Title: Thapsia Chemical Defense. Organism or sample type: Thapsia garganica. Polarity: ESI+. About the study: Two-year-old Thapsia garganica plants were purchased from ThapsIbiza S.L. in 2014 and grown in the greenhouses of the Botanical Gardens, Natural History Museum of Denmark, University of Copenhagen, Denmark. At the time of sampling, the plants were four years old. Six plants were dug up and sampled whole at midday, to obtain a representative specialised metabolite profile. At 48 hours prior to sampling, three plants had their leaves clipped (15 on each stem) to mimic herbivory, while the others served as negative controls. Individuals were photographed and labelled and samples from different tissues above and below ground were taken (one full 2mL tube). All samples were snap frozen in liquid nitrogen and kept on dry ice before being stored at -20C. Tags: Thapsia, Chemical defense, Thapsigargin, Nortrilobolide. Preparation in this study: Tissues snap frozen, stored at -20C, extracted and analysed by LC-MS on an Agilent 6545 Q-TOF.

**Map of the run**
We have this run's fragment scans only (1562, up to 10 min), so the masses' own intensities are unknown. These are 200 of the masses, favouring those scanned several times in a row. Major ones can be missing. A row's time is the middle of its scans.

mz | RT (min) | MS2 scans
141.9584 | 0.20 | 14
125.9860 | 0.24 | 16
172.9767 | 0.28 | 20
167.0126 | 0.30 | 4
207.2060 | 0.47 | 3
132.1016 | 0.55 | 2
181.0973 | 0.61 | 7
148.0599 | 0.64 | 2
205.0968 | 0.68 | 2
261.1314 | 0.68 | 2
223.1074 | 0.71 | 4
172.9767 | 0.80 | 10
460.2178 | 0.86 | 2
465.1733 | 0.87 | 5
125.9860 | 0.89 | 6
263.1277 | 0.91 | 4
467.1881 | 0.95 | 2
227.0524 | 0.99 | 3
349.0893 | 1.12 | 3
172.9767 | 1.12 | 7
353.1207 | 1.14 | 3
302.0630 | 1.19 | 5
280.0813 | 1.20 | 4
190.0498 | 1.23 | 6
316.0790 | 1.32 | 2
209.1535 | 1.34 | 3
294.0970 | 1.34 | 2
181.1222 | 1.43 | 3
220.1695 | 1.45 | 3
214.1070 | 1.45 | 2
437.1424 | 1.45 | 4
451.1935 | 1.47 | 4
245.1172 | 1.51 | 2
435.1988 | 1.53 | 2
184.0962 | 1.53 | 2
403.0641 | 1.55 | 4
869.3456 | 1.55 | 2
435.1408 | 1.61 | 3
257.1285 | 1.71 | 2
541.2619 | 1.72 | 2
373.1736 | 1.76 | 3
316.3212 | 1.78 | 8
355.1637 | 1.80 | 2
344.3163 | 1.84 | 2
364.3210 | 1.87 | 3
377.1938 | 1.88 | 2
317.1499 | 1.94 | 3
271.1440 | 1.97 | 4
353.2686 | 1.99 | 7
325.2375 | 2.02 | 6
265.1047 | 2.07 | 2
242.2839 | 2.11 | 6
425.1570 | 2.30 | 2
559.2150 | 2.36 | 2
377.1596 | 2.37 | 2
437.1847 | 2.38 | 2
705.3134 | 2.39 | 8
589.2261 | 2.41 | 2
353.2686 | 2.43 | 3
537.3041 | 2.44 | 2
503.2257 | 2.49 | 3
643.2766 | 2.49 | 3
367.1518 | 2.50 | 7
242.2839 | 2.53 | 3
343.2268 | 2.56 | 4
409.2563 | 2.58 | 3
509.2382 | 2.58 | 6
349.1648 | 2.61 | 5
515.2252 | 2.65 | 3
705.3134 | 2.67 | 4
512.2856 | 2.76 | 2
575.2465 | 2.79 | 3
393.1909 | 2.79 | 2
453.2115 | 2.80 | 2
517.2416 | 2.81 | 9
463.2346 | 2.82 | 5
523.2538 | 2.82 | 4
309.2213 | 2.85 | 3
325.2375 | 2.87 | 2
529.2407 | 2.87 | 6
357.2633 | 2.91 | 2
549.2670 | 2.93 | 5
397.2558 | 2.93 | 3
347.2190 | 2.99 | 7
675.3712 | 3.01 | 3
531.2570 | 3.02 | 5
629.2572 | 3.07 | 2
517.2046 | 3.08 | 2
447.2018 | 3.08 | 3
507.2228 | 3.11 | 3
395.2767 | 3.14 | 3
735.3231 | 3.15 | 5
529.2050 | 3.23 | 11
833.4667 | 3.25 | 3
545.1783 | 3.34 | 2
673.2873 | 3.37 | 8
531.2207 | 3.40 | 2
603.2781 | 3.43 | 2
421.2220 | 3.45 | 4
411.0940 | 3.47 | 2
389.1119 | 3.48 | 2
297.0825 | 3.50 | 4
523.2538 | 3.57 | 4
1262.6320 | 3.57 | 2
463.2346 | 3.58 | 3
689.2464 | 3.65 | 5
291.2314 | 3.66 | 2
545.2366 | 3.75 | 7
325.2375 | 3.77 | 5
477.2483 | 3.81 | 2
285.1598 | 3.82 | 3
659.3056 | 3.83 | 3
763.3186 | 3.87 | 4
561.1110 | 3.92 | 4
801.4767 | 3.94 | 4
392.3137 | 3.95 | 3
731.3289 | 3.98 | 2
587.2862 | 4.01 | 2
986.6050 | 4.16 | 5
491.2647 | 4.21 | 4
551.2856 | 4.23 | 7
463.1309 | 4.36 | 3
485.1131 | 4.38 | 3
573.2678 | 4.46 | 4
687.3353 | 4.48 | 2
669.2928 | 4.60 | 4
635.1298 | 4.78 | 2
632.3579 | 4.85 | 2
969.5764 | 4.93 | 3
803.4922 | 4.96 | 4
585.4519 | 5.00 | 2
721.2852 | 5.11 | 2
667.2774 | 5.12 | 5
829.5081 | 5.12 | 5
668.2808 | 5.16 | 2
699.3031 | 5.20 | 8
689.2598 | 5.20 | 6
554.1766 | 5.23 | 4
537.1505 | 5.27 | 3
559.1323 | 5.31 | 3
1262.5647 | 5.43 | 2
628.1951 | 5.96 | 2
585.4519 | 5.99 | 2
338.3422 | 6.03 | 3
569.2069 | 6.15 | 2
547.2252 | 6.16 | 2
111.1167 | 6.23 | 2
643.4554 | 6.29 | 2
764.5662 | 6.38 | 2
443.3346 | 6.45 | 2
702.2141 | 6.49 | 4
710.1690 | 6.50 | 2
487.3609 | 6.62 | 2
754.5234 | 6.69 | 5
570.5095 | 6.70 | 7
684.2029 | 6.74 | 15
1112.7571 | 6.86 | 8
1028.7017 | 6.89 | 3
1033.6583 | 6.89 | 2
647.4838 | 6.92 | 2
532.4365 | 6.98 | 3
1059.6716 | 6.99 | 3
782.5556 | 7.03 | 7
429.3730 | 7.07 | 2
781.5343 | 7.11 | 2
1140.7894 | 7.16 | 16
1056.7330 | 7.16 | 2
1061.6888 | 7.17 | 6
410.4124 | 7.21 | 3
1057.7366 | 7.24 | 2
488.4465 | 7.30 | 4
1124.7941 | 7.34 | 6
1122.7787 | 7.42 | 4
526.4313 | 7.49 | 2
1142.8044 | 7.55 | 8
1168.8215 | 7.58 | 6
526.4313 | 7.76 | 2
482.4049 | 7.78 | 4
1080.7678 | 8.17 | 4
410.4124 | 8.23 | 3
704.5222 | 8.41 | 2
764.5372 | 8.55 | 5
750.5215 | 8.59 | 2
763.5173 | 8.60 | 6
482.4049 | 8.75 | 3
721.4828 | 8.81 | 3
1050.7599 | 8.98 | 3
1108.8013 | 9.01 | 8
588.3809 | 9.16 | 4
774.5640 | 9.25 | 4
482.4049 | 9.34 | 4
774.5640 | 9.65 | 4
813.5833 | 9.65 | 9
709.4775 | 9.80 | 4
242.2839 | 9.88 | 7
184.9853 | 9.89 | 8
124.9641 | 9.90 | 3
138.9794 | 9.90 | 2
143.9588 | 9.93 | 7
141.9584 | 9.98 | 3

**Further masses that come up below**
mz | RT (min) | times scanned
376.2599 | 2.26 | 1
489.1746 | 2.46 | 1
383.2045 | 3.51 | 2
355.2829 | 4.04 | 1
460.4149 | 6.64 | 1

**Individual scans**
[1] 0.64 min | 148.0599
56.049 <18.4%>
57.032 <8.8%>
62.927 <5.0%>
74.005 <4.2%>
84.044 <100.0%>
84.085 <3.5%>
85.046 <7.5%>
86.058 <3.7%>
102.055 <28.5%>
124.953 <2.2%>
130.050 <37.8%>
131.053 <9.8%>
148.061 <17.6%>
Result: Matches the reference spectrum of glutamic acid. Formula C5H9NO4, ion [M+H]+, structure NC(CCC(=O)O)C(=O)O.
Assigned peaks:
56.049: C3H6N+ (C2H4O4 lost)
84.044: C4H6NO+ (CH2O2 + H2O lost)
102.055: C4H8NO2+ (CH2O2 lost)
130.050: C5H8NO3+ (H2O lost)
148.061: C5H10NO4+ precursor

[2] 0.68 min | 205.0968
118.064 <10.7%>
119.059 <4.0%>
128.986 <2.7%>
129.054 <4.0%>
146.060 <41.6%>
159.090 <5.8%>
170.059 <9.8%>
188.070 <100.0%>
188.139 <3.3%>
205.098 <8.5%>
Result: C11H12N2O2, seen as [M+H]+. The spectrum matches Tryptophan, NC(Cc1c[nH]c2ccccc12)C(=O)O (MSI level 2). Could also be O=C(O)CNCc1c[nH]c2ccccc12.
Assigned peaks:
118.064: C8H8N+ (C3H5NO2 lost)
146.060: C9H8NO+ (C2H5NO lost)
170.059: C11H8NO+ (H2O + NH3 lost)
188.070: C11H10NO2+ (NH3 lost)
205.098: C11H13N2O2+ precursor

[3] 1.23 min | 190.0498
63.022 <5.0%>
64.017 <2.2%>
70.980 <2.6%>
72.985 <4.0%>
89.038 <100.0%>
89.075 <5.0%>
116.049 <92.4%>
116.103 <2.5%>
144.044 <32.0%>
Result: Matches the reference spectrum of Kynurenic acid. Formula C10H7NO3, ion [M+H]+, structure O=C(O)c1cc(O)c2ccccc2n1. Isomers are not excluded.
Assigned peaks:
89.038: C7H5+
116.049: C8H6N+ (C2H2O3 lost)
144.044: C9H6NO+ (CH2O2 lost)

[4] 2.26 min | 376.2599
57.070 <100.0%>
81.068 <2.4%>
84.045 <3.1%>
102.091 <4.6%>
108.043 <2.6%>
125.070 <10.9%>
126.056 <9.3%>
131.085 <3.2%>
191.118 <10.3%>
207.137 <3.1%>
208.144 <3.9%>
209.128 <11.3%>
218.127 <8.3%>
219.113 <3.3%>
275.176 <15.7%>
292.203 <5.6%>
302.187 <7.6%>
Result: Likely CC(C)(C)C(=O)Nc1cc(NC(=O)C(C)(C)C)cc(NC(=O)C(C)(C)C)c1 (C21H33N3O3, [M+H]+).
Possible structures for C21H33N3O3 [M+H]+ (probability):
CC(C)(C)C(=O)Nc1cc(NC(=O)C(C)(C)C)cc(NC(=O)C(C)(C)C)c1, p=0.73
other, p=0.27
Assigned peaks:
57.070: C4H9+ (*C(C)(C)C)
102.091: C5H12NO+ (*NC(=O)C(C)(C)C)
125.070: C6H9N2O+
126.056: C6H8NO2+
191.118: C11H15N2O+
209.128: C11H17N2O2+
218.127: C12H16N3O+
275.176: C16H23N2O2+ (*c1cc(NC(=O)C(C)(C)C)cc(NC(=O)C(C)(C)C)c1)

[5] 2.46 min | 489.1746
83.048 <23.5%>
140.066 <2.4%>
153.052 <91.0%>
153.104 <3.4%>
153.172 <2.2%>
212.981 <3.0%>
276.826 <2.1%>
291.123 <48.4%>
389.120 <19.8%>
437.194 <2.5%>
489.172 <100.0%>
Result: Tentatively CC=C(C)C(=O)OC(c1cc(OC)c2c(c1)OCO2)C(C)OC(=O)C(C)(O)C(C)OC(C)=O or a related isomer (C23H30O10, [M+Na]+).
Possible structures for C23H30O10 [M+Na]+ (probability):
CC=C(C)C(=O)OC(c1cc(OC)c2c(c1)OCO2)C(C)OC(=O)C(C)(O)C(C)OC(C)=O, p=0.42
other, p=0.58
Assigned peaks:
83.048: C5H7O+
153.052: C6H10NaO3+
291.123: C16H19O5+
489.172: C23H30NaO10+ precursor

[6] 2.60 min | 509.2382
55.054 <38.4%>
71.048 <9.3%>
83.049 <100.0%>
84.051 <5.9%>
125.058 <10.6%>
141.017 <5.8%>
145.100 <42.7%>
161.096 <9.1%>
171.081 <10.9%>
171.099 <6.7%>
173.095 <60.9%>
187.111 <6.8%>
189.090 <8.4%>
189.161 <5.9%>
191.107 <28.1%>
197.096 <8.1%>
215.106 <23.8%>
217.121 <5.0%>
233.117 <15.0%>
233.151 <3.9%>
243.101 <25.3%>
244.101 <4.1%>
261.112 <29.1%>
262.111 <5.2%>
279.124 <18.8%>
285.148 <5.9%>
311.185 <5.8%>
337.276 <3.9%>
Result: Formula C26H36O10, ion [M+H]+. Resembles Nortrilobolide (CC=C(C)C(=O)OC1CC2C(=C1C)C1OC(=O)C(C)(O)C1(O)C(OC(=O)CCC)CC2(C)OC(C)=O) but not peak for peak; possibly an isomer.
Assigned peaks:
83.049: C5H7O+
145.100: C11H13+
161.096: C11H13O+
171.081: C12H11O+
173.095: C12H13O+
187.111: C13H15O+
189.090: C12H13O2+
191.107: C12H15O2+
197.096: C14H13O+
215.106: C14H15O2+
217.121: C14H17O2+
233.117: C14H17O3+
243.101: C15H15O3+
261.112: C15H17O4+
279.124: C15H19O5+

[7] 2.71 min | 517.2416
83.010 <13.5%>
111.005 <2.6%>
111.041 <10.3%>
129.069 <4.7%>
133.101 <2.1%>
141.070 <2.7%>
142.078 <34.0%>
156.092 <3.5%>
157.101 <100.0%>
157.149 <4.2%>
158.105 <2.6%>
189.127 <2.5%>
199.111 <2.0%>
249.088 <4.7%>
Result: Likely formula C26H38O9 ([M+Na]+, ion C26H38NaO9+). Likely class: Prenol lipids. Another ion of the same compound would help confirm this.
Assigned peaks:
83.010: C2H4NaO2+
111.041: C4H8NaO2+
129.069: C10H9+
142.078: C11H10+•
157.101: C12H13+
249.088: C15H14NaO2+

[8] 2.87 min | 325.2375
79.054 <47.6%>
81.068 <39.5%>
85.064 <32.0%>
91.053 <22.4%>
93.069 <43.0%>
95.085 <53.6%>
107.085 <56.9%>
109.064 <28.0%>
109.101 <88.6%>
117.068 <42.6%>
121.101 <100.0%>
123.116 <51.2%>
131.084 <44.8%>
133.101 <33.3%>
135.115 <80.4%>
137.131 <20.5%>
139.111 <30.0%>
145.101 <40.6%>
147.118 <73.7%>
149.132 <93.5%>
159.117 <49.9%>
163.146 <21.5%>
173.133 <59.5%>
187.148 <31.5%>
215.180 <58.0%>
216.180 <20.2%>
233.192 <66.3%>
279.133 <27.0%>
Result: Likely the lipid MG 16:3 (C19H32O4, [M+H]+).
Assigned peaks:
79.054: C6H7+
85.064: C5H9O+
91.053: C7H7+
93.069: C7H9+
95.085: C7H11+
107.085: C8H11+
109.064: C7H9O+
109.101: C8H13+
121.101: C9H13+
123.116: C9H15+
133.101: C10H13+
139.111: C9H15O+
145.101: C11H13+
147.118: C11H15+
149.132: C11H17+
159.117: C12H15+
173.133: C13H17+
215.180: C16H23+

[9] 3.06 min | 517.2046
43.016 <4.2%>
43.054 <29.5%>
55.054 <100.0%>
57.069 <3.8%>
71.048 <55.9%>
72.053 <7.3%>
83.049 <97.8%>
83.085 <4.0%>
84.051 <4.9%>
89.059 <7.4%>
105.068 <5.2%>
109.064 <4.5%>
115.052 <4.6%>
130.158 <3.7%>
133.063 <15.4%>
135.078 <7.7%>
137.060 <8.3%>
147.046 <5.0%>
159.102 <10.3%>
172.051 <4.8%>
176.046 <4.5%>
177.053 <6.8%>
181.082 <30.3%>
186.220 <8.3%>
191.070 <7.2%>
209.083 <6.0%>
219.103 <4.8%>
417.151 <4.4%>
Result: Tentatively CC=C(C)C(=O)OC(c1cc(OC)c2c(c1)OCO2)C(C)OC(=O)C(C)(O)C(C)OC(=O)CCC (C25H34O10, [M+Na]+).
Possible structures for C25H34O10 [M+Na]+ (probability):
CC=C(C)C(=O)OC(c1cc(OC)c2c(c1)OCO2)C(C)OC(=O)C(C)(O)C(C)OC(=O)CCC, p=0.56
other, p=0.44
Assigned peaks:
43.054: C3H7+
55.054: C4H7+
71.048: C4H7O+
83.049: C5H7O+
89.059: C4H9O2+
109.064: C7H9O+
133.063: C9H9O+
135.078: C7H12NaO+
137.060: C8H9O2+
159.102: C8H15O3+
177.053: C10H9O3+
181.082: C8H14NaO3+
191.070: C11H11O3+
219.103: C13H15O3+

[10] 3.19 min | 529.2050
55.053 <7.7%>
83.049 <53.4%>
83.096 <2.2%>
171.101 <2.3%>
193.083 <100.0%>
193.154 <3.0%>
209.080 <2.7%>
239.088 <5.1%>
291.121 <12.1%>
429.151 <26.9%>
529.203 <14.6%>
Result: Likely Neohelmanthicin A, CC=C(C)C(=O)OC(c1cc(OC)c2c(c1)OCO2)C(C)OC(=O)C(C)(O)C(C)OC(=O)C(C)=CC (C26H34O10, [M+Na]+).
Possible structures for C26H34O10 [M+Na]+ (probability):
Neohelmanthicin A, CC=C(C)C(=O)OC(c1cc(OC)c2c(c1)OCO2)C(C)OC(=O)C(C)(O)C(C)OC(=O)C(C)=CC, p=0.73
CC=C(C)C(=O)OC(c1cc(OC)c2c(c1)OCO2)C(C)OC(=O)C(C)(OC(=O)C(C)=CC)C(C)O, p=0.03
other, p=0.24
Assigned peaks:
55.053: C4H7+ (*C(C)=CC)
83.049: C5H7O+ (*C(=O)C(C)=CC)
193.083: C9H14NaO3+
239.088: C10H16NaO5+
529.203: C26H34NaO10+ precursor

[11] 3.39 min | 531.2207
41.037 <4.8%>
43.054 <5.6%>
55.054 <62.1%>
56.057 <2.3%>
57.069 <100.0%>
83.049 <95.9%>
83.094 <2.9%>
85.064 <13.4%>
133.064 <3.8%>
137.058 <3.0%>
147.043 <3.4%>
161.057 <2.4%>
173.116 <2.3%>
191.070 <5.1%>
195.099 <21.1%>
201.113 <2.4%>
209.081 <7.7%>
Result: Tentatively CC=C(C)C(=O)OC(c1cc(OC)c2c(c1)OCO2)C(C)OC(=O)C(C)(O)C(C)OC(=O)CC(C)C or a related isomer (C26H36O10, [M+Na]+).
Possible structures for C26H36O10 [M+Na]+ (probability):
CC=C(C)C(=O)OC(c1cc(OC)c2c(c1)OCO2)C(C)OC(=O)C(C)(O)C(C)OC(=O)CC(C)C, p=0.34
CC=C(C)C(=O)OC(c1cc(OC)c2c(c1)OCO2)C(C)OC(=O)C(C)(O)C(C)OC(=O)C(C)CC, p=0.15
COc1cc(C(OC(=O)C=C(C)C)C(C)OC(=O)C(C)(O)C(C)OC(=O)CC(C)C)cc2c1OCO2, p=0.05
other, p=0.46
Assigned peaks:
41.037: C3H5+
43.054: C3H7+
55.054: C4H7+
57.069: C4H9+
83.049: C5H7O+
85.064: C5H9O+
191.070: C11H11O3+
195.099: C9H16NaO3+
209.081: C11H13O4+

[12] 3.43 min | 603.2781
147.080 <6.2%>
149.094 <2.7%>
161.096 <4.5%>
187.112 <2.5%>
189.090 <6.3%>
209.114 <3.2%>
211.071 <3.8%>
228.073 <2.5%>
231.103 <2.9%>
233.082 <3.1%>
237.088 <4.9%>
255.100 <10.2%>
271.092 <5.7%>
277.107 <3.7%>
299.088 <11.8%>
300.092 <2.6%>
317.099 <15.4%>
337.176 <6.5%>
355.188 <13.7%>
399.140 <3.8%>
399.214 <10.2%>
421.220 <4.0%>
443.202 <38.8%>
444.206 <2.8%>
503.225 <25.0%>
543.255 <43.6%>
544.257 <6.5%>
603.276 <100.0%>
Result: Tentatively CC=C(C)C(=O)OC1C(C)=C2C(C1OC(=O)CCCCCCC)C(C)(OC(C)=O)CC(O)C1(O)C2OC(=O)C1(C)O (C30H44O11, [M+Na]+).
Possible structures for C30H44O11 [M+Na]+ (probability):
CC=C(C)C(=O)OC1C(C)=C2C(C1OC(=O)CCCCCCC)C(C)(OC(C)=O)CC(O)C1(O)C2OC(=O)C1(C)O, p=0.59
CC=C(C)C(=O)OC1C(C)=C2C(C1OC(=O)CCCCCCC)C(C)(OC(C)=O)CC1OC(=O)C(C)(O)C1(O)C2O, p=0.07
other, p=0.34
Assigned peaks:
147.080: C10H11O+
149.094: C8H14NaO+
161.096: C11H13O+
187.112: C13H15O+
189.090: C12H13O2+
209.114: C10H18NaO3+
211.071: C12H12NaO2+
231.103: C14H15O3+
237.088: C14H14NaO2+
271.092: C14H16NaO4+
277.107: C15H17O5+
299.088: C15H16NaO5+
337.176: C20H26NaO3+
399.140: C20H24NaO7+
543.255: C28H40NaO9+ (C2H4O2 lost)
603.276: C30H44NaO11+ precursor

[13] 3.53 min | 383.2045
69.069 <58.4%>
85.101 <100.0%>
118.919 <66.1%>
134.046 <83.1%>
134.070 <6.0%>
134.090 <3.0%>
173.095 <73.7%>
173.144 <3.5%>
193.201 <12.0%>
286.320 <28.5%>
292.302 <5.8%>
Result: Likely Tributyl citrate, CCCCOC(=O)CC(O)(CC(=O)OCCCC)C(=O)OCCCC (C18H32O7, [M+Na]+). A better scan would help confirm this.
Possible structures for C18H32O7 [M+Na]+ (probability):
Tributyl citrate, CCCCOC(=O)CC(O)(CC(=O)OCCCC)C(=O)OCCCC, p=0.81
tris(2-methylpropyl) 2-hydroxypropane-1,2,3-tricarboxylate, CC(C)COC(=O)CC(O)(CC(=O)OCC(C)C)C(=O)OCC(C)C, p=0.06
other, p=0.13
Assigned peaks:
69.069: C5H9+
85.101: C6H13+
173.095: C12H13O+

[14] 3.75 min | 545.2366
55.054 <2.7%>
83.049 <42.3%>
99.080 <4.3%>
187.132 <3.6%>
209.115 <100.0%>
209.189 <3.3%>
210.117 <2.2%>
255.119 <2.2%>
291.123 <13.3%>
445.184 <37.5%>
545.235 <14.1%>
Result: Likely Neohelmanthicin C, CC=C(C)C(=O)OC(c1cc(OC)c2c(c1)OCO2)C(C)OC(=O)C(C)(O)C(C)OC(=O)CCCCC (C27H38O10, [M+Na]+).
Possible structures for C27H38O10 [M+Na]+ (probability):
Neohelmanthicin C, CC=C(C)C(=O)OC(c1cc(OC)c2c(c1)OCO2)C(C)OC(=O)C(C)(O)C(C)OC(=O)CCCCC, p=0.73
other, p=0.27
Assigned peaks:
83.049: C5H7O+ (*C(=O)C(C)=CC)
99.080: C6H11O+ (*C(=O)CCCCC)
209.115: C10H18NaO3+
291.123: C16H19O5+ (*C(C)C(OC(=O)C(C)=CC)c1cc(OC)c2c(c1)OCO2)
545.235: C27H38NaO10+ precursor

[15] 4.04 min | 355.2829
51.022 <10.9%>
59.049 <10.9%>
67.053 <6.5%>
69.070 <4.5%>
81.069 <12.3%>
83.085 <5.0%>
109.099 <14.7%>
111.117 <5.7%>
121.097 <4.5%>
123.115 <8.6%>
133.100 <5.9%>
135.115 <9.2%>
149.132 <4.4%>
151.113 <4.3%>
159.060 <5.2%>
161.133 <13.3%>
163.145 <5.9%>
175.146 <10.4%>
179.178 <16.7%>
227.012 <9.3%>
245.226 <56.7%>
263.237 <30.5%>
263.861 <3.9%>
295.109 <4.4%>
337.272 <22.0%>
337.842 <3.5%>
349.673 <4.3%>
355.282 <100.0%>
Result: Tentative: MG 18:2 (C21H38O4, [M+H]+). Double-bond position and branching are not determined.
Assigned peaks:
81.069: C6H9+
83.085: C6H11+
111.117: C8H15+
133.100: C10H13+
135.115: C10H15+
149.132: C11H17+
161.133: C12H17+
179.178: C13H23+
245.226: C18H29+
263.237: C18H31O+ (C3H8O3 lost)
337.272: C21H37O3+ (H2O lost)
355.282: C21H39O4+ precursor

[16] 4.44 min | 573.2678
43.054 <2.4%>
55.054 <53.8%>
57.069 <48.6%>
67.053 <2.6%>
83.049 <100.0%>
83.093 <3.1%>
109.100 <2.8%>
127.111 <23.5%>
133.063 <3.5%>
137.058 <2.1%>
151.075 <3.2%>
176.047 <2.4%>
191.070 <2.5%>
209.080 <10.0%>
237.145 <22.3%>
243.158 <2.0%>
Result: Likely Neohelmanthicin B, CC=C(C)C(=O)OC(c1cc(OC)c2c(c1)OCO2)C(C)OC(=O)C(C)(O)C(C)OC(=O)CCCCCCC (C29H42O10, [M+Na]+).
Possible structures for C29H42O10 [M+Na]+ (probability):
Neohelmanthicin B, CC=C(C)C(=O)OC(c1cc(OC)c2c(c1)OCO2)C(C)OC(=O)C(C)(O)C(C)OC(=O)CCCCCCC, p=0.77
other, p=0.23
Assigned peaks:
55.054: C4H7+
57.069: C4H9+
83.049: C5H7O+ (*C(=O)C(C)=CC)
127.111: C8H15O+ (*C(=O)CCCCCCC)
209.080: C11H13O4+
237.145: C12H22NaO3+

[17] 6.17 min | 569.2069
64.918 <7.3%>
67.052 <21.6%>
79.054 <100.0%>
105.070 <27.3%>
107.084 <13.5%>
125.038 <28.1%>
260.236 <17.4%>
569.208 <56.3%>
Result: Tentatively CCC(=O)c1ccc(Cl)cc1-c1cc(=O)n(C(CCOC(C)(C)C)C(=O)Nc2ccc(C(=O)O)cc2)cc1OC (C30H33ClN2O7, [M+H]+). A better scan would help confirm this.
Possible structures for C30H33ClN2O7 [M+H]+ (probability):
CCC(=O)c1ccc(Cl)cc1-c1cc(=O)n(C(CCOC(C)(C)C)C(=O)Nc2ccc(C(=O)O)cc2)cc1OC, p=0.63
other, p=0.37
Assigned peaks:
79.054: C6H7+
105.070: C8H9+
107.084: C8H11+
569.208: C30H34ClN2O7+ precursor

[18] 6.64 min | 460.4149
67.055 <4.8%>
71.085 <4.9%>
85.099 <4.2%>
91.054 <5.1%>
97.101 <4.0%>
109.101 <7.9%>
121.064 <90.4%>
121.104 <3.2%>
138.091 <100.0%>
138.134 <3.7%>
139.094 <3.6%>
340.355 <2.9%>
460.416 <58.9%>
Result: [M+H]+ of C30H53NO2. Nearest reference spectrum N-Docosanoyltyramine, CCCCCCCCCCCCCCCCCCCCCC(=O)NCCc1ccc(O)cc1; the fit is partial, so an isomer is as likely. The spectrum does not place double bonds or branches.
Assigned peaks:
71.085: C5H11+
91.054: C7H7+
109.101: C8H13+
121.064: C8H9O+
138.091: C8H12NO+
340.355: C22H46NO+
460.416: C30H54NO2+ precursor

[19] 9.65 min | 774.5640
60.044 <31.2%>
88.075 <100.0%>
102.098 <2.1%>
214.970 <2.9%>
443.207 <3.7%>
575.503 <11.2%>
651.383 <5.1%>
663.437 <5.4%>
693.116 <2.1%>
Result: Likely the lipid PS 36:0 (C42H82NO10P, [M+H-H2O]+).
Assigned peaks:
60.044: C2H6NO+
88.075: C4H10NO+
575.503: C37H67O4+

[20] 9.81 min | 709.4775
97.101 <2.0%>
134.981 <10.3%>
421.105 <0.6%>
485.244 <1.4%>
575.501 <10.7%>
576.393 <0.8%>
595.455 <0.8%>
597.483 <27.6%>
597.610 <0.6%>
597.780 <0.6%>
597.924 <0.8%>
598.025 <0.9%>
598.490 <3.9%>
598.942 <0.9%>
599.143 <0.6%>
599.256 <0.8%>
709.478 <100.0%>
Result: CCCCCC=CCC=CCCCCCCCC(=O)OC(COC(=O)CCCCCCCCCCCCCCC)COP(=O)(O)OC or a close isomer (C38H71O8P, [M+Na]+). Likely class: Glycerophospholipids.
Possible structures for C38H71O8P [M+Na]+ (probability):
CCCCCC=CCC=CCCCCCCCC(=O)OC(COC(=O)CCCCCCCCCCCCCCC)COP(=O)(O)OC, p=0.19
CCCC=CCC=CCCCCCCCC(=O)OC(COC(=O)CCCCCCCCCCCCCCCCC)COP(=O)(O)OC, p=0.12
CCCCCCC=CCC=CCCCCCCCC(=O)OC(COC(=O)CCCCCCCCCCCCCC)COP(=O)(O)OC, p=0.07
CCCCCC=CCC=CCCCCCCCCCC(=O)OC(COC(=O)CCCCCCCCCCCCC)COP(=O)(O)OC, p=0.06
CCCCCCC=CCC=CCCCCCCCCCC(=O)OC(COC(=O)CCCCCCCCCCCC)COP(=O)(O)OC, p=0.05
other, p=0.51
Assigned peaks:
97.101: C7H13+
134.981: CH5NaO4P+
709.478: C38H71NaO8P+ precursor

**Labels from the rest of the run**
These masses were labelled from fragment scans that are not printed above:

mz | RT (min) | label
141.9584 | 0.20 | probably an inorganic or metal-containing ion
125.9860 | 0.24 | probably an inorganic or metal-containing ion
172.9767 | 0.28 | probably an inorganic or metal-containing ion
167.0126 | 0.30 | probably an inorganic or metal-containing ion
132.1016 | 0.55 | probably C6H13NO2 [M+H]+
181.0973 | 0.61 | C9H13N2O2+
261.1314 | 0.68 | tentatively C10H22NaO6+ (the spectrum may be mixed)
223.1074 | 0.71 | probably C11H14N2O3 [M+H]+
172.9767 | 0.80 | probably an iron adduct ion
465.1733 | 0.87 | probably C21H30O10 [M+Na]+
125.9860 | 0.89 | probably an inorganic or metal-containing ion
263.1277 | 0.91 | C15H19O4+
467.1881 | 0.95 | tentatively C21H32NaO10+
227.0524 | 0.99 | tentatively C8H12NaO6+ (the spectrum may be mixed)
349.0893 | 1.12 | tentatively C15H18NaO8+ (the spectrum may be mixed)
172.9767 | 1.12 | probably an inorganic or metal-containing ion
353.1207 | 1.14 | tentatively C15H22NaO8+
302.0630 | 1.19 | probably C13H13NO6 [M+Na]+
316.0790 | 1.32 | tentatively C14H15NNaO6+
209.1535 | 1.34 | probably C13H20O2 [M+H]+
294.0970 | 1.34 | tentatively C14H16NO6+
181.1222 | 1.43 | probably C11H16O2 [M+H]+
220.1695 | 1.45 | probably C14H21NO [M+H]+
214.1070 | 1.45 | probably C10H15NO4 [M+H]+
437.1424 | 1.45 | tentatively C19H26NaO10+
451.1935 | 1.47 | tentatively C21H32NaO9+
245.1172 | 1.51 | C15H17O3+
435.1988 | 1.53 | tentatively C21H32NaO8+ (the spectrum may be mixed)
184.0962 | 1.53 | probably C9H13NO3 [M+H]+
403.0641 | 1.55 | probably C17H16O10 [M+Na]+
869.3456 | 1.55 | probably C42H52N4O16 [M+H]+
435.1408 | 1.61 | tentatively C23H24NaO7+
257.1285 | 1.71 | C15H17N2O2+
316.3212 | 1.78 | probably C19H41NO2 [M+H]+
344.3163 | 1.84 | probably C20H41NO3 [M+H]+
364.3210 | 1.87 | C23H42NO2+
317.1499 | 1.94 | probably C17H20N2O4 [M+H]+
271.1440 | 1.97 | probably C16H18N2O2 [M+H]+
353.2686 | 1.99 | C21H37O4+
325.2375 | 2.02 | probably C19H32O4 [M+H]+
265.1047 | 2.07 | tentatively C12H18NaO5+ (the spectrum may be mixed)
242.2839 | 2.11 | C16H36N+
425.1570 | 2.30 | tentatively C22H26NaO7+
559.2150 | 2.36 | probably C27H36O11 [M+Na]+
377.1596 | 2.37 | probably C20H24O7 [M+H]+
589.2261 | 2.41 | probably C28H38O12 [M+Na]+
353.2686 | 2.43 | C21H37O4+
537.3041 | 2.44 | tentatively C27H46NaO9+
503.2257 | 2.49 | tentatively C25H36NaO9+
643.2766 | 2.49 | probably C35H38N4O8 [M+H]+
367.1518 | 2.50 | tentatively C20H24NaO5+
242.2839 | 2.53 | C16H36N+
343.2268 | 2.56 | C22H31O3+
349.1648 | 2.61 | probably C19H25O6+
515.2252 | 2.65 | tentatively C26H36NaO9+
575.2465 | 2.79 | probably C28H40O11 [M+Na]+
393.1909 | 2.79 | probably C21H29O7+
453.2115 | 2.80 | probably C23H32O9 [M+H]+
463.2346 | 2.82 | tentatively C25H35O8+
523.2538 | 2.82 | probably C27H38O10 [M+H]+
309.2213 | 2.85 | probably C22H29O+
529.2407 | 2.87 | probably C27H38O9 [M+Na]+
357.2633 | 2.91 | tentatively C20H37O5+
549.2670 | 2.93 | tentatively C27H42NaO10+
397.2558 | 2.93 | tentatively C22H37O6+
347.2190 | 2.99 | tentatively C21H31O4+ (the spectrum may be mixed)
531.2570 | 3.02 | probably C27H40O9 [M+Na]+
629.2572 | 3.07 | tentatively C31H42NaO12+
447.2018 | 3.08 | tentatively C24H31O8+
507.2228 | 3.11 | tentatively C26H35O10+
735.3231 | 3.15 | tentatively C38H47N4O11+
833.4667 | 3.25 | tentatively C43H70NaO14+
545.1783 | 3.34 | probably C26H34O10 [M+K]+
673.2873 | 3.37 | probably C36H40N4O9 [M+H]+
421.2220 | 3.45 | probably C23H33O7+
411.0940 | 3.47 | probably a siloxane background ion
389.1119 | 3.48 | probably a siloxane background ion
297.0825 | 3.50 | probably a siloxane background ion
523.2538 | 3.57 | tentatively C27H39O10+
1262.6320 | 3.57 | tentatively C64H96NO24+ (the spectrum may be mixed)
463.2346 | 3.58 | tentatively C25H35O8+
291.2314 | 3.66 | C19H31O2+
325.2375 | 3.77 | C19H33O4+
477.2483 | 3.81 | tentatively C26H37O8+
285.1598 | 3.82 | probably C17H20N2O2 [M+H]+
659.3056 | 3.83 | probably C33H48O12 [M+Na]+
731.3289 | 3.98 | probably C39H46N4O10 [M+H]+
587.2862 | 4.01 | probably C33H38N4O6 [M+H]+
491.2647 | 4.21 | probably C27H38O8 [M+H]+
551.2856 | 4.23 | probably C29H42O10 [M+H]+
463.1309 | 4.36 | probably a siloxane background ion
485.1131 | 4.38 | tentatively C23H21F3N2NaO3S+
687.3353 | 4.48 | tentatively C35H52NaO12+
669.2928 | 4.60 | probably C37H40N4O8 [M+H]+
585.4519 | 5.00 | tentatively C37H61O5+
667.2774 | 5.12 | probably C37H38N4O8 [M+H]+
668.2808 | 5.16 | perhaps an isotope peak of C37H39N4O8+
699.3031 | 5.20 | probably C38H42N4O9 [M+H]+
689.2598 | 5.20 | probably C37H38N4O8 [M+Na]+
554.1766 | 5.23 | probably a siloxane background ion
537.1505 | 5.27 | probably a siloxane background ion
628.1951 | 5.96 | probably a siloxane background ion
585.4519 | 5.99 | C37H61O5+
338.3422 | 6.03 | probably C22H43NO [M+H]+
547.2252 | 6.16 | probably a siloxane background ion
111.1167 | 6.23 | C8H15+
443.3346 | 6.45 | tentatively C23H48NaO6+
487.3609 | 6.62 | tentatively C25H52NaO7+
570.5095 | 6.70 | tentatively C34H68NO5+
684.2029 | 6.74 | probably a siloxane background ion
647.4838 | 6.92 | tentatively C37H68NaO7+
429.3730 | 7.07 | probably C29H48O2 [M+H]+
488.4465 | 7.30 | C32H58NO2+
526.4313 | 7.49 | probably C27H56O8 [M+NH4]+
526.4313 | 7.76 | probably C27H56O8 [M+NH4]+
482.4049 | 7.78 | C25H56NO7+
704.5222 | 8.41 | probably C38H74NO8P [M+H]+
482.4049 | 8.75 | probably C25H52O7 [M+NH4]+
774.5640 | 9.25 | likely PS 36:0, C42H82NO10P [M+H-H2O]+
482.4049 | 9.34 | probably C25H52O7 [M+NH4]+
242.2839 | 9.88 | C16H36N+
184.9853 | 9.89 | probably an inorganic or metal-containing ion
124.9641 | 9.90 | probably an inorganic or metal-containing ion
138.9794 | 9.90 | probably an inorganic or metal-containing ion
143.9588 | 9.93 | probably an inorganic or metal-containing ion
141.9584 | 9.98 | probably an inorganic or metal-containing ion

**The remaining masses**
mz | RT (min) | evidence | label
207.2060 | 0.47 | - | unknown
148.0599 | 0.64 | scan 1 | putatively glutamic acid, C5H9NO4 [M+H]+
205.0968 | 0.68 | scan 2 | putatively Tryptophan or an isomer, C11H12N2O2 [M+H]+
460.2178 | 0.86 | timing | probably [M+NH4]+ of the molecule that gives 465.1733 (C21H30O10)
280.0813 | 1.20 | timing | probably [M+H]+ of the molecule that gives 302.0630 (C13H13NO6)
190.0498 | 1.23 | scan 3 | putatively Kynurenic acid, C10H7NO3 [M+H]+
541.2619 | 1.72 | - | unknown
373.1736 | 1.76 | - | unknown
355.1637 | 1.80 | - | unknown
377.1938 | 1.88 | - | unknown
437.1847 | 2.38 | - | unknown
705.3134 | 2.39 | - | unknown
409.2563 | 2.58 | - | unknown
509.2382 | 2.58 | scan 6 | tentatively Nortrilobolide or an isomer, C26H36O10 [M+H]+
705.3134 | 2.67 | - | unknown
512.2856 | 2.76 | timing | probably [M+NH4]+ of the molecule that gives 517.2416 (C26H38O9)
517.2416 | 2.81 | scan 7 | probably C26H38O9 [M+Na]+
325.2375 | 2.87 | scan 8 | likely MG 16:3, C19H32O4 [M+H]+
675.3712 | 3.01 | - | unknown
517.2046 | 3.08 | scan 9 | tentatively CC=C(C)C(=O)OC(c1cc(OC)c2c(c1)OCO2)C(C)OC(=O)C(C)(O)C(C)OC(=O)CCC, C25H34O10 [M+Na]+
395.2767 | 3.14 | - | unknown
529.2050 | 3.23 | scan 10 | likely Neohelmanthicin A, C26H34O10 [M+Na]+
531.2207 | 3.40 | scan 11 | tentatively CC=C(C)C(=O)OC(c1cc(OC)c2c(c1)OCO2)C(C)OC(=O)C(C)(O)C(C)OC(=O)CC(C)C or an isomer, C26H36O10 [M+Na]+
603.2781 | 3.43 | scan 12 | tentatively CC=C(C)C(=O)OC1C(C)=C2C(C1OC(=O)CCCCCCC)C(C)(OC(C)=O)CC(O)C1(O)C2OC(=O)C1(C)O, C30H44O11 [M+Na]+
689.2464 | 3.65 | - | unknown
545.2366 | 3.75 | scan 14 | likely Neohelmanthicin C, C27H38O10 [M+Na]+
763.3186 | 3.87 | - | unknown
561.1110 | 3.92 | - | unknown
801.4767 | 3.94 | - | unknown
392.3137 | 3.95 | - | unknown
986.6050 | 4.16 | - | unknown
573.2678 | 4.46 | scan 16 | likely Neohelmanthicin B, C29H42O10 [M+Na]+
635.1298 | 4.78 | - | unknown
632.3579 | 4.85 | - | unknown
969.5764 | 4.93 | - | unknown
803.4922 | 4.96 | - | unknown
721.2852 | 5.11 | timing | probably [M+Na]+ of the molecule that gives 699.3031 (C38H42N4O9)
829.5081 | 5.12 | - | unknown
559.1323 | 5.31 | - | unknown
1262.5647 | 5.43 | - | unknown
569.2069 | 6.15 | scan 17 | tentatively CCC(=O)c1ccc(Cl)cc1-c1cc(=O)n(C(CCOC(C)(C)C)C(=O)Nc2ccc(C(=O)O)cc2)cc1OC, C30H33ClN2O7 [M+H]+
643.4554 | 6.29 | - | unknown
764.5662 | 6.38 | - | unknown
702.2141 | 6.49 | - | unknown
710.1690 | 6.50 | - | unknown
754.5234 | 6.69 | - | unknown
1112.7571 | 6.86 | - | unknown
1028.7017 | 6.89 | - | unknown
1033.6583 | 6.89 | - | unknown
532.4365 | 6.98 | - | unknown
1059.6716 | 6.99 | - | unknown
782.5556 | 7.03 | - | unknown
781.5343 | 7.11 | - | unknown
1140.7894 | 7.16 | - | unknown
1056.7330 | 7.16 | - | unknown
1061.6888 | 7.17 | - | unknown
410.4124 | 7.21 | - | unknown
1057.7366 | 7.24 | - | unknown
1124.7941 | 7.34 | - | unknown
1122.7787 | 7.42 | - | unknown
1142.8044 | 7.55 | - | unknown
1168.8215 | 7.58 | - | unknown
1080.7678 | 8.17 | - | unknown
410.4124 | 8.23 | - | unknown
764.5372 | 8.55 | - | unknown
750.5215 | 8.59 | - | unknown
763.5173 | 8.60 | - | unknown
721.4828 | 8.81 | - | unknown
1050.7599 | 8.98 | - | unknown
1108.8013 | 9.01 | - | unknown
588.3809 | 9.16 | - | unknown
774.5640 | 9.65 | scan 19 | likely PS 36:0, C42H82NO10P [M+H-H2O]+
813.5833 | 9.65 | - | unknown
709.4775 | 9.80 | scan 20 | CCCCCC=CCC=CCCCCCCCC(=O)OC(COC(=O)CCCCCCCCCCCCCCC)COP(=O)(O)OC or an isomer, C38H71O8P [M+Na]+
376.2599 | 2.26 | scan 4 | likely CC(C)(C)C(=O)Nc1cc(NC(=O)C(C)(C)C)cc(NC(=O)C(C)(C)C)c1, C21H33N3O3 [M+H]+, usually a lab contaminant
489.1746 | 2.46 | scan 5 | tentatively CC=C(C)C(=O)OC(c1cc(OC)c2c(c1)OCO2)C(C)OC(=O)C(C)(O)C(C)OC(C)=O or an isomer, C23H30O10 [M+Na]+
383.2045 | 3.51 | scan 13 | likely Tributyl citrate, C18H32O7 [M+Na]+, usually a lab contaminant
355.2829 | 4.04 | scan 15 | tentatively MG 18:2 or an isomer, C21H38O4 [M+H]+
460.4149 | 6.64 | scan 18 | tentatively N-Docosanoyltyramine or an isomer, C30H53NO2 [M+H]+

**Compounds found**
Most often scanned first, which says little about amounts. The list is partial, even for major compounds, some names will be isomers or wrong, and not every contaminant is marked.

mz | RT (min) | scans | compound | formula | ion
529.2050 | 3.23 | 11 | likely Neohelmanthicin A | C26H34O10 | [M+Na]+
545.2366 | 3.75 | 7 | likely Neohelmanthicin C | C27H38O10 | [M+Na]+
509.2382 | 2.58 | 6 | tentatively Nortrilobolide or an isomer | C26H36O10 | [M+H]+
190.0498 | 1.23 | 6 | putatively Kynurenic acid | C10H7NO3 | [M+H]+
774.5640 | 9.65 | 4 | likely PS 36:0 | C42H82NO10P | [M+H-H2O]+
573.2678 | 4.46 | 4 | likely Neohelmanthicin B | C29H42O10 | [M+Na]+
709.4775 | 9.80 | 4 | CCCCCC=CCC=CCCCCCCCC(=O)OC(COC(=O)CCCCCCCCCCCCCCC)COP(=O)(O)OC or an isomer | C38H71O8P | [M+Na]+
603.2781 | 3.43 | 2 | tentatively CC=C(C)C(=O)OC1C(C)=C2C(C1OC(=O)CCCCCCC)C(C)(OC(C)=O)CC(O)C1(O)C2OC(=O)C1(C)O | C30H44O11 | [M+Na]+
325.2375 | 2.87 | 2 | likely MG 16:3 | C19H32O4 | [M+H]+
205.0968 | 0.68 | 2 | putatively Tryptophan or an isomer | C11H12N2O2 | [M+H]+
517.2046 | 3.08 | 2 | tentatively CC=C(C)C(=O)OC(c1cc(OC)c2c(c1)OCO2)C(C)OC(=O)C(C)(O)C(C)OC(=O)CCC | C25H34O10 | [M+Na]+
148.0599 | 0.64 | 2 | putatively glutamic acid | C5H9NO4 | [M+H]+
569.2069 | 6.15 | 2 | tentatively CCC(=O)c1ccc(Cl)cc1-c1cc(=O)n(C(CCOC(C)(C)C)C(=O)Nc2ccc(C(=O)O)cc2)cc1OC | C30H33ClN2O7 | [M+H]+
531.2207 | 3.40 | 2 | tentatively CC=C(C)C(=O)OC(c1cc(OC)c2c(c1)OCO2)C(C)OC(=O)C(C)(O)C(C)OC(=O)CC(C)C or an isomer | C26H36O10 | [M+Na]+
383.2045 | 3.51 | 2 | likely Tributyl citrate, usually a lab contaminant | C18H32O7 | [M+Na]+
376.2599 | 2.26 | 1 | likely CC(C)(C)C(=O)Nc1cc(NC(=O)C(C)(C)C)cc(NC(=O)C(C)(C)C)c1, usually a lab contaminant | C21H33N3O3 | [M+H]+
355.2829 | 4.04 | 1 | tentatively MG 18:2 or an isomer | C21H38O4 | [M+H]+
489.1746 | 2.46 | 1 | tentatively CC=C(C)C(=O)OC(c1cc(OC)c2c(c1)OCO2)C(C)OC(=O)C(C)(O)C(C)OC(C)=O or an isomer | C23H30O10 | [M+Na]+
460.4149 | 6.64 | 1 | tentatively N-Docosanoyltyramine or an isomer | C30H53NO2 | [M+H]+